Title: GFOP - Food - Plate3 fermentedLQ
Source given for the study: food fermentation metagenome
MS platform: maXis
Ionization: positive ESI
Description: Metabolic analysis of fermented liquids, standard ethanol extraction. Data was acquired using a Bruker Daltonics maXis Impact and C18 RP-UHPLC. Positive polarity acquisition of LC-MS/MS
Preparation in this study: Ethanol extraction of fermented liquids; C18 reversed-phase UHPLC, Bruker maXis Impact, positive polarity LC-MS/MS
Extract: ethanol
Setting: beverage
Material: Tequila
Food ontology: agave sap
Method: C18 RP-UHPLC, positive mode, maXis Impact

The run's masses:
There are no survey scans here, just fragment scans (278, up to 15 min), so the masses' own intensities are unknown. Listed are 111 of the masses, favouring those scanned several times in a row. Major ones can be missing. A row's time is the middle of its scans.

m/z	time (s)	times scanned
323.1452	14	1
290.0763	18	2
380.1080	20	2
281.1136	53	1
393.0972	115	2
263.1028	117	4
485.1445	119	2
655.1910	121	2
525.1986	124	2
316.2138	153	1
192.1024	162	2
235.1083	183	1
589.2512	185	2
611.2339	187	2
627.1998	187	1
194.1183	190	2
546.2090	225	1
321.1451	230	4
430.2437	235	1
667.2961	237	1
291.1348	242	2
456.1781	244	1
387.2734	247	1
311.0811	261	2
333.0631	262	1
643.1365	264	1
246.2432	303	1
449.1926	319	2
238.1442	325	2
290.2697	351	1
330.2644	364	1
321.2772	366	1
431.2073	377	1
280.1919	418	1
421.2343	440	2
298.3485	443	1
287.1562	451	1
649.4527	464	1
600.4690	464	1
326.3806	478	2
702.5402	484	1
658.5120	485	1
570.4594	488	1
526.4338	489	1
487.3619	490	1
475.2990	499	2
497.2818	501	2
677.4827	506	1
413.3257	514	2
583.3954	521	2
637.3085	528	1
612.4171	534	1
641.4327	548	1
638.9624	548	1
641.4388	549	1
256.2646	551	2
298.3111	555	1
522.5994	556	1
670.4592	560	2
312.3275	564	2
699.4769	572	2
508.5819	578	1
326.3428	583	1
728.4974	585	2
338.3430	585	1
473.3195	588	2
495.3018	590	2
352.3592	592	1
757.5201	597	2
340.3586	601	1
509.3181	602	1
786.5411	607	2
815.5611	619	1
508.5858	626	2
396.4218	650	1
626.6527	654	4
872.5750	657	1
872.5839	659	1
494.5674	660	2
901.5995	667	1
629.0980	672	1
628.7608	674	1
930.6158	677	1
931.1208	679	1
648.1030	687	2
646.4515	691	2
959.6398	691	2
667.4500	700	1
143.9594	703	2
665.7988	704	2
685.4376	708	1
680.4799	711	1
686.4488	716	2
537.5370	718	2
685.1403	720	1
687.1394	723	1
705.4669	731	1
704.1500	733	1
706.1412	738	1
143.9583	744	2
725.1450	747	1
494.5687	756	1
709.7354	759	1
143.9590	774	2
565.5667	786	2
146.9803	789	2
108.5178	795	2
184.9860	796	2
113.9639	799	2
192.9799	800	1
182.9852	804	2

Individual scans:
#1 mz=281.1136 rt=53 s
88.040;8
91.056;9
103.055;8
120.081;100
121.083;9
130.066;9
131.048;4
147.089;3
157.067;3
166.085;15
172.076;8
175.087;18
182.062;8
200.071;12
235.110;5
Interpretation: Putatively Asp-Phe (C13H16N2O5, [M+H]+): NC(CC(=O)O)C(O)=NC(Cc1ccccc1)C(=O)O. Belongs to Organic acids and derivatives / Carboxylic acids and derivatives.
Peak assignments:
  200.071 = C12H10NO2+
  182.062 = C12H8NO+
  175.087 = C10H11N2O+
  172.076 = C11H10NO+
  131.048 = C9H7O+
  130.066 = C9H8N+
  120.081 = C8H10N+ phenylalanine immonium
  103.055 = C8H7+
  91.056 = C7H7+ benzyl/tropylium
  88.040 = C3H6NO2+

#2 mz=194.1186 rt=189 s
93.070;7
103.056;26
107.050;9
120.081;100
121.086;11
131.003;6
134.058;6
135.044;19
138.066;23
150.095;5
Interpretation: Tentatively Ethyl L-phenylalanate, CCOC(=O)C(N)Cc1ccccc1 (C11H15NO2, [M+H]+). (p = 0.62).
Ranked candidates for C11H15NO2 [M+H]+:
  Ethyl L-phenylalanate, CCOC(=O)C(N)Cc1ccccc1 (0.62)
  none of these (0.38)
Peak assignments:
  135.044 = C8H7O2+
  120.081 = C8H10N+
  107.050 = C7H7O+
  103.056 = C8H7+
  93.070 = C7H9+

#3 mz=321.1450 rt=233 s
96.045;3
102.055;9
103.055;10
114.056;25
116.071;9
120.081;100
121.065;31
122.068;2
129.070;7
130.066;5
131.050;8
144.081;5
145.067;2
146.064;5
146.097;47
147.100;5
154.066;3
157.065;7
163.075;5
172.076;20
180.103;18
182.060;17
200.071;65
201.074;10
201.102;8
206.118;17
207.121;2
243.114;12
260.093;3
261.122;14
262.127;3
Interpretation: Level 3: related to the [M+H]+ ion of Aspartame, COC(=O)C(Cc1ccccc1)NC(=O)C(N)CC(=O)O, with +C2H2 (+26.0157 Da). Ion C16H21N2O5+, neutral C16H20N2O5. The scaffold is a hypothesis.
Peak assignments:
  261.122 = C14H17N2O3+
  260.093 = C14H14NO4+
  243.114 = C14H15N2O2+
  206.118 = C12H16NO2+
  201.102 = C12H13N2O+
  200.071 = C12H10NO2+
  180.103 = C10H14NO2+
  172.076 = C11H10NO+
  163.075 = C10H11O2+
  157.065 = C11H9O+
  154.066 = C11H8N+
  146.097 = C10H12N+
  144.081 = C10H10N+
  131.050 = C9H7O+
  130.066 = C9H8N+
  129.070 = C10H9+
  121.065 = C8H9O+
  120.081 = C8H10N+
  114.056 = C5H8NO2+
  103.055 = C8H7+
  96.045 = C5H6NO+

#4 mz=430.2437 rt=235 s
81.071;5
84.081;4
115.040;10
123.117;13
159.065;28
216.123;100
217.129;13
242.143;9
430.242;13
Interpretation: Likely COC(=O)CCC(=O)OCCN1C(C)(C)CC(OC(=O)CCC(=O)OC)CC1(C)C (C21H35NO8, [M+H]+). (p = 0.78). Class: Carboxylic acids and derivatives.
Ranked candidates for C21H35NO8 [M+H]+:
  COC(=O)CCC(=O)OCCN1C(C)(C)CC(OC(=O)CCC(=O)OC)CC1(C)C (0.78)
  none of these (0.22)
Peak assignments:
  430.242 = precursor
  216.123 = C10H18NO4+
  159.065 = C7H11O4+ from *CCOC(=O)CCC(=O)OC
  123.117 = C9H15+
  115.040 = C5H7O3+ from *C(=O)CCC(=O)OC
  81.071 = C6H9+

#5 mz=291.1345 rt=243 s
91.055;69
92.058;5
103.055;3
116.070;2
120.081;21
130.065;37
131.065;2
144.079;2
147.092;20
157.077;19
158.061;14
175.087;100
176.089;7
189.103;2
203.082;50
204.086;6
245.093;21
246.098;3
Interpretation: Likely formula C15H18N2O4 ([M+H]+, ion C15H19N2O4+). (p = 0.99). Class: Carboxylic acids and derivatives.
Ranked candidates for C15H18N2O4 [M+H]+:
  ethyl 2-(5-benzyl-3,6-dioxopiperazin-2-yl)acetate, CCOC(=O)CC1NC(=O)C(Cc2ccccc2)NC1=O (in silico) (0.12)
  none of these (0.88)
Peak assignments:
  245.093 = C13H13N2O3+
  203.082 = C11H11N2O2+
  175.087 = C10H11N2O+
  158.061 = C10H8NO+
  157.077 = C10H9N2+
  147.092 = C9H11N2+
  130.065 = C9H8N+
  120.081 = C8H10N+
  91.055 = C7H7+

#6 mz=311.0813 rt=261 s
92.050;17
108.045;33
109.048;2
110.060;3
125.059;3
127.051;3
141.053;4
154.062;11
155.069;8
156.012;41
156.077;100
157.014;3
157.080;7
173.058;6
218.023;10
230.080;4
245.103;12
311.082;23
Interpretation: Likely Sulfadimethoxine, COc1cc(NS(=O)(=O)c2ccc(N)cc2)nc(OC)n1 (C12H14N4O4S, [M+H]+). (p = 0.79). Class: Benzene and substituted derivatives.
Ranked candidates for C12H14N4O4S [M+H]+:
  Sulfadimethoxine, COc1cc(NS(=O)(=O)c2ccc(N)cc2)nc(OC)n1 (0.79)
  sulphamoprine, COc1cc(OC)nc(NS(=O)(=O)c2ccc(N)cc2)n1 (0.09)
  Sulfadoxine, COc1ncnc(NS(=O)(=O)c2ccc(N)cc2)c1OC (0.05)
  none of these (0.07)
Peak assignments:
  311.082 = precursor
  245.103 = C12H13N4O2+
  218.023 = C6H8N3O4S+ from *S(=O)(=O)Nc1cc(OC)nc(OC)n1
  156.077 = C6H10N3O2+ from *Nc1cc(OC)nc(OC)n1
  156.012 = C6H6NO2S+ from *S(=O)(=O)c1ccc(N)cc1
  154.062 = C6H8N3O2+ from *Nc1cc(OC)nc(OC)n1
  108.045 = C6H6NO+
  92.050 = C6H6N+ from *c1ccc(N)cc1

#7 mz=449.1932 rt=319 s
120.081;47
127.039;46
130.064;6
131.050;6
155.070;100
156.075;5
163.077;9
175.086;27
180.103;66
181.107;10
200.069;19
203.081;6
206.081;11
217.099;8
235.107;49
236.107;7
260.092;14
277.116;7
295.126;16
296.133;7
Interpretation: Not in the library, but it fragments like a known compound (COC(=O)C(Cc1ccccc1)NC(=O)C(CC(=O)O)NCc1cc(OC)c(O)c(OC)c1) offset by -12.0000 = -C. Ion C22H29N2O8+, neutral C22H28N2O8. The formula is firmer than the structure.
Peak assignments:
  260.092 = C14H14NO4+
  235.107 = C12H15N2O3+
  217.099 = C12H13N2O2+
  206.081 = C11H12NO3+
  203.081 = C11H11N2O2+
  180.103 = C10H14NO2+
  175.086 = C10H11N2O+
  155.070 = C8H11O3+
  131.050 = C9H7O+
  130.064 = C9H8N+
  120.081 = C8H10N+

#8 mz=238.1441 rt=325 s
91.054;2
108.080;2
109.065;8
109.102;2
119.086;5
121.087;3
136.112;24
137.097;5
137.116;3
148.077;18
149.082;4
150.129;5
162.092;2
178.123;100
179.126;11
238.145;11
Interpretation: Likely formula C13H19NO3 ([M+H]+, ion C13H20NO3+). (p = 0.86).
Peak assignments:
  238.145 = precursor
  178.123 = C11H16NO+
  150.129 = C10H16N+
  148.077 = C9H10NO+
  137.097 = C9H13O+
  136.112 = C9H14N+
  119.086 = C9H11+
  109.065 = C7H9O+

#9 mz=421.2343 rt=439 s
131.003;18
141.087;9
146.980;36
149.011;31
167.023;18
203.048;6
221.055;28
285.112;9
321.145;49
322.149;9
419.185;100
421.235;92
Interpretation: [M+Na]+ of C18H39O7P: Tri(butoxyethyl)phosphate, CCCCOCCOP(=O)(OCCOCCCC)OCCOCCCC.

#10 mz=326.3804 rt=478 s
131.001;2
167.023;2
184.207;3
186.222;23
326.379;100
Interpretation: Likely Didecyl-dimethylammonium, CCCCCCCCCC[N+](C)(C)CCCCCCCCCC or a close isomer (C22H48N, [M]+). (p = 0.84). Class: Organonitrogen compounds.
Ranked candidates for C22H48N [M]+:
  Didecyl-dimethylammonium, CCCCCCCCCC[N+](C)(C)CCCCCCCCCC (0.48)
  none of these (0.52)
Peak assignments:
  326.379 = precursor
  186.222 = C12H28N+
  184.207 = C12H26N+

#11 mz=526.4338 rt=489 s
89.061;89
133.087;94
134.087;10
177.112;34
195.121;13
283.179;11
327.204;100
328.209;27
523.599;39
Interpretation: Likely formula C27H56O8 ([M+NH4]+, ion C27H60NO8+). (p = 0.96). Class: Organooxygen compounds.
Ranked candidates for C27H56O8 [M+NH4]+:
  CCCCCCCCCCCCCOCCOCCOCCOCCOCCOCCOCCO (0.19)
  CCCCCCCCCCCC(C)OCCOCCOCCOCCOCCOCCOCCO (in silico) (0.10)
  none of these (0.71)
Peak assignments:
  327.204 = C14H31O8+

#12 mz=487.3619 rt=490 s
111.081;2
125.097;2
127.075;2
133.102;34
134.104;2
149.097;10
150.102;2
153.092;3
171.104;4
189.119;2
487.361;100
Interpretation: Likely formula C25H52O7 ([M+Na]+, ion C25H52NaO7+). This ion alone may not settle the call. (p = 0.84).
Peak assignments:
  487.361 = precursor
  153.092 = C9H13O2+
  149.097 = C10H13O+
  133.102 = C10H13+
  127.075 = C7H11O2+
  125.097 = C8H13O+
  111.081 = C7H11O+

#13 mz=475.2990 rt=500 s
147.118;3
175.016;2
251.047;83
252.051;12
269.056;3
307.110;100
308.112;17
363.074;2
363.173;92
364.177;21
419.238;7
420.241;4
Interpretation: Likely formula C28H43O4P ([M+H]+, ion C28H44O4P+). (p = 0.90). Class: Organic phosphoric acids and derivatives.
Peak assignments:
  419.238 = C24H36O4P+
  363.173 = C20H28O4P+
  307.110 = C16H20O4P+
  251.047 = C12H12O4P+

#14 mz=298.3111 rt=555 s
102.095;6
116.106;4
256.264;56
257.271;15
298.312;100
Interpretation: Likely formula C19H39NO ([M+H]+, ion C19H40NO+). (p = 0.99). Class: Fatty Acyls.
Ranked candidates for C19H39NO [M+H]+:
  Hexadecanoic acid propylamide, CCCCCCCCCCCCCCCC(=O)NCCC (0.15)
  Palmitoylisopropylamide, CCCCCCCCCCCCCCCC(=O)NC(C)C (0.09)
  none of these (0.76)
Peak assignments:
  298.312 = precursor
  256.264 = C16H34NO+
  116.106 = C6H14NO+

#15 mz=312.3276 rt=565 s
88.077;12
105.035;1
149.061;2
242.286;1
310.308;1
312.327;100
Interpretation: Likely formula C20H41NO ([M+H]+, ion C20H42NO+). (p = 0.92).
Ranked candidates for C20H41NO [M+H]+:
  N-hexadecylbutanamide, CCCCCCCCCCCCCCCCNC(=O)CCC (0.06)
  4-hexadecylmorpholine, CCCCCCCCCCCCCCCCN1CCOCC1 (0.04)
  N-hexadecyl-2-methylpropanamide, CCCCCCCCCCCCCCCCNC(=O)C(C)C (0.04)
  none of these (0.86)
Peak assignments:
  312.327 = precursor
  242.286 = C16H36N+
  88.077 = C4H10NO+

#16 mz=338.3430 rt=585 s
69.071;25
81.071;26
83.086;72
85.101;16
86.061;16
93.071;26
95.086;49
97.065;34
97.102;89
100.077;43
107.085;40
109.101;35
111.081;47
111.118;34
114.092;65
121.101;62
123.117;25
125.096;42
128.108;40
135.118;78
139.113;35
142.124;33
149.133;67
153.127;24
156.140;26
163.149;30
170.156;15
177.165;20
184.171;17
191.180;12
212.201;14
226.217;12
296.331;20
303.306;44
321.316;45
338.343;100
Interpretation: Tentatively the lipid FA 22:1 amide (C22H43NO, [M+H]+). (p = 0.98).
Peak assignments:
  338.343 = precursor
  321.316 = C22H41O+
  303.306 = C22H39+
  296.331 = C20H42N+
  226.217 = C14H28NO+
  212.201 = C13H26NO+
  184.171 = C11H22NO+
  177.165 = C13H21+
  163.149 = C12H19+
  153.127 = C10H17O+
  149.133 = C11H17+
  142.124 = C8H16NO+
  139.113 = C9H15O+
  135.118 = C10H15+
  128.108 = C7H14NO+
  125.096 = C8H13O+
  123.117 = C9H15+
  121.101 = C9H13+
  114.092 = C6H12NO+
  111.118 = C8H15+
  111.081 = C7H11O+
  109.101 = C8H13+
  107.085 = C8H11+
  100.077 = C5H10NO+
  97.102 = C7H13+
  97.065 = C6H9O+
  95.086 = C7H11+
  93.071 = C7H9+
  86.061 = C4H8NO+
  85.101 = C6H13+
  83.086 = C6H11+
  81.071 = C6H9+
  69.071 = C5H9+

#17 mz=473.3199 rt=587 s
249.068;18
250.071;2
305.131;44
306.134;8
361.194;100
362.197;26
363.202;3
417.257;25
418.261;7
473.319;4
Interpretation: Likely formula C29H45O3P ([M+H]+, ion C29H46O3P+). (p = 0.94). Class: Benzene and substituted derivatives.
Ranked candidates for C29H45O3P [M+H]+:
  CC(C)(C)c1ccc(OP(C)(=O)Oc2ccc(C(C)(C)C)cc2C(C)(C)C)c(C(C)(C)C)c1 (0.25)
  bis(2,4-ditert-butylphenyl) methyl phosphite, COP(Oc1ccc(C(C)(C)C)cc1C(C)(C)C)Oc1ccc(C(C)(C)C)cc1C(C)(C)C (0.14)
  Cc1cc(C(C)(C)C)c(OP(O)Oc2ccc(C(C)(C)C)cc2C(C)(C)C)c(C(C)(C)C)c1 (0.11)
  none of these (0.50)
Peak assignments:
  473.319 = precursor
  417.257 = C25H38O3P+
  361.194 = C21H30O3P+
  305.131 = C17H22O3P+

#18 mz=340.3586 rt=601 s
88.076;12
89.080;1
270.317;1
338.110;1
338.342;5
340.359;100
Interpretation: Likely formula C22H45NO ([M+H]+, ion C22H46NO+). (p = 0.98).
Ranked candidates for C22H45NO [M+H]+:
  N-octadecylbutanamide, CCCCCCCCCCCCCCCCCCNC(=O)CCC (0.11)
  4-octadecylmorpholine, CCCCCCCCCCCCCCCCCCN1CCOCC1 (0.06)
  2-methyl-N-octadecylpropanamide, CCCCCCCCCCCCCCCCCCNC(=O)C(C)C (0.03)
  none of these (0.80)
Peak assignments:
  340.359 = precursor
  270.317 = C18H40N+
  88.076 = C4H10NO+

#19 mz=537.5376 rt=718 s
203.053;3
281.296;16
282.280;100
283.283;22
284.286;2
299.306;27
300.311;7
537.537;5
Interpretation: [M+H]+ of C34H68N2O2; a weak lead is N-[2-(hexadecanoylamino)ethyl]hexadecanamide, CCCCCCCCCCCCCCCC(=O)NCCNC(=O)CCCCCCCCCCCCCCC or something close to it. (p = 0.68). Class: Fatty Acyls.
Peak assignments:
  537.537 = precursor
  299.306 = C18H39N2O+
  282.280 = C18H36NO+
  281.296 = C18H37N2+

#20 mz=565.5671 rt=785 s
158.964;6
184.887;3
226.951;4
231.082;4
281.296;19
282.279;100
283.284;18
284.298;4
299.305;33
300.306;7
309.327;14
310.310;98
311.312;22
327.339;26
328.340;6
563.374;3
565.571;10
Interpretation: [M+H]+ of C36H72N2O2; a weak lead is N-[2-(hexadecanoylamino)ethyl]octadecanamide, CCCCCCCCCCCCCCCCCC(=O)NCCNC(=O)CCCCCCCCCCCCCCC or something close to it. (p = 0.58). Class: Fatty Acyls.
Peak assignments:
  565.571 = precursor
  327.339 = C20H43N2O+
  310.310 = C20H40NO+
  309.327 = C20H41N2+
  299.305 = C18H39N2O+
  282.279 = C18H36NO+
  281.296 = C18H37N2+

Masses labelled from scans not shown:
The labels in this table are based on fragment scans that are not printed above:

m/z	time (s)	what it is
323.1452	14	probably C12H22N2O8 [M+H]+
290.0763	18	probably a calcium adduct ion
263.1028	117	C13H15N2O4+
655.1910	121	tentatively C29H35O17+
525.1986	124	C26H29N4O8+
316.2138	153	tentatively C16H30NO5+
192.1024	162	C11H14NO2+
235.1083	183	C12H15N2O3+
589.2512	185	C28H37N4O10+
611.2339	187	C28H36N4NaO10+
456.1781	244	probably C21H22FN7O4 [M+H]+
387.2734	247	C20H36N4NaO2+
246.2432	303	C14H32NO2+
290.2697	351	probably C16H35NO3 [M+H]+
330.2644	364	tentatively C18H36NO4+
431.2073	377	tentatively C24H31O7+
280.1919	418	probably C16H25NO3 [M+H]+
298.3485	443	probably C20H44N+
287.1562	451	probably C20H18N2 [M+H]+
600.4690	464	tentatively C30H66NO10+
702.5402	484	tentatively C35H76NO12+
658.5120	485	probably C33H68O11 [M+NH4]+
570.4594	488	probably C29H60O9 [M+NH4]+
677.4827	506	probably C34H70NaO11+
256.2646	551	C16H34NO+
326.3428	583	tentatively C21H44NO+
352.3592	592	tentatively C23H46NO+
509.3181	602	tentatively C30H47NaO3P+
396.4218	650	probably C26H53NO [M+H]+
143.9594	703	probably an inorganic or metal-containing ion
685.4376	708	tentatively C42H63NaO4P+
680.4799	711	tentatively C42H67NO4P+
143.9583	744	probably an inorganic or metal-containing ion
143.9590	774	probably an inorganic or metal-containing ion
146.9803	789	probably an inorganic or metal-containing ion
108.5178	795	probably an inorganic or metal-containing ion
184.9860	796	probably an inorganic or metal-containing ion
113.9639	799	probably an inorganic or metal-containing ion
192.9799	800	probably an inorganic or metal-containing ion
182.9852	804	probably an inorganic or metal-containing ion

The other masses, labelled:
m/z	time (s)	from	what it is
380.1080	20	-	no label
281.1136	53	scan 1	putatively Asp-Phe, C13H16N2O5 [M+H]+
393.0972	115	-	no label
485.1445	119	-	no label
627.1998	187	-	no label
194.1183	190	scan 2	tentatively Ethyl L-phenylalanate, C11H15NO2 [M+H]+
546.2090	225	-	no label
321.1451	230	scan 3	probably C16H20N2O5 [M+H]+
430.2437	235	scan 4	likely COC(=O)CCC(=O)OCCN1C(C)(C)CC(OC(=O)CCC(=O)OC)CC1(C)C, C21H35NO8 [M+H]+, usually a lab contaminant
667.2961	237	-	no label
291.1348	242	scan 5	probably C15H18N2O4 [M+H]+
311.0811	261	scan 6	likely Sulfadimethoxine, C12H14N4O4S [M+H]+, often an added standard
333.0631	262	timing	probably [M+Na]+ of the molecule that gives 311.0811 (likely Sulfadimethoxine), often an added standard
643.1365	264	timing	probably [2M+Na]+ of the molecule that gives 311.0811 (likely Sulfadimethoxine), often an added standard
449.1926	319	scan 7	C22H29N2O8+
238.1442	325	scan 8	probably C13H19NO3 [M+H]+
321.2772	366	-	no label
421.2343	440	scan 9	likely Tri(butoxyethyl)phosphate, C18H39O7P [M+Na]+, usually a lab contaminant
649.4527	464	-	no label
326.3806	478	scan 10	likely Didecyl-dimethylammonium or an isomer, C22H48N [M]+, usually a lab contaminant
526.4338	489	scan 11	probably C27H56O8 [M+NH4]+
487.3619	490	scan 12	probably C25H52O7 [M+Na]+
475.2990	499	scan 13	probably C28H43O4P [M+H]+
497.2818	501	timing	probably [M+Na]+ of the molecule that gives 475.2990 (C28H43O4P)
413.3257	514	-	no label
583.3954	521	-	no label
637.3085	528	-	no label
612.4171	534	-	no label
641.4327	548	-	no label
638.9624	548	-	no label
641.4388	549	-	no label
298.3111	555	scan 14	probably C19H39NO [M+H]+
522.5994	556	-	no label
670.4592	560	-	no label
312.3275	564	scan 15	probably C20H41NO [M+H]+
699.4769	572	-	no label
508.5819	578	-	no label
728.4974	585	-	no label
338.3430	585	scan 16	tentatively FA 22:1 amide, C22H43NO [M+H]+, usually a lab contaminant
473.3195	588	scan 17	probably C29H45O3P [M+H]+
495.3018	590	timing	probably [M+Na]+ of the molecule that gives 473.3195 (C29H45O3P)
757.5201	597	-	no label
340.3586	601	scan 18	probably C22H45NO [M+H]+
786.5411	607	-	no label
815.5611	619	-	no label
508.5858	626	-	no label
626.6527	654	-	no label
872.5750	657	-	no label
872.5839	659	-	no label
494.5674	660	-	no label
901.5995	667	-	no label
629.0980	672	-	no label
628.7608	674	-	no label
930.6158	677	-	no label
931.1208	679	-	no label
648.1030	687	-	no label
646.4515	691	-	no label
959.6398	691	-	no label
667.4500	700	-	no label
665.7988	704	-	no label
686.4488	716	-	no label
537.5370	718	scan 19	tentatively N-[2-(hexadecanoylamino)ethyl]hexadecanamide or an isomer, C34H68N2O2 [M+H]+, usually a lab contaminant
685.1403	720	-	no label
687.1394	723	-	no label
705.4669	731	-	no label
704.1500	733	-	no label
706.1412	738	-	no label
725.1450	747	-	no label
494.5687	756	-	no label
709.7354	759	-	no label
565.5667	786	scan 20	tentatively N-[2-(hexadecanoylamino)ethyl]octadecanamide or an isomer, C36H72N2O2 [M+H]+, usually a lab contaminant

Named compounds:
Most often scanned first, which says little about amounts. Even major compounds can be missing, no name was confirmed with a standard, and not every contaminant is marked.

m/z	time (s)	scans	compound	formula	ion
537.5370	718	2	tentatively N-[2-(hexadecanoylamino)ethyl]hexadecanamide or an isomer, usually a lab contaminant	C34H68N2O2	[M+H]+
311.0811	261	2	likely Sulfadimethoxine, often an added standard	C12H14N4O4S	[M+H]+
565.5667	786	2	tentatively N-[2-(hexadecanoylamino)ethyl]octadecanamide or an isomer, usually a lab contaminant	C36H72N2O2	[M+H]+
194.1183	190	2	tentatively Ethyl L-phenylalanate	C11H15NO2	[M+H]+
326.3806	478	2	likely Didecyl-dimethylammonium or an isomer, usually a lab contaminant	C22H48N	[M]+
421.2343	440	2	likely Tri(butoxyethyl)phosphate, usually a lab contaminant	C18H39O7P	[M+Na]+
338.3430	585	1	tentatively FA 22:1 amide, usually a lab contaminant	C22H43NO	[M+H]+
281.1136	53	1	putatively Asp-Phe	C13H16N2O5	[M+H]+
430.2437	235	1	likely COC(=O)CCC(=O)OCCN1C(C)(C)CC(OC(=O)CCC(=O)OC)CC1(C)C, usually a lab contaminant	C21H35NO8	[M+H]+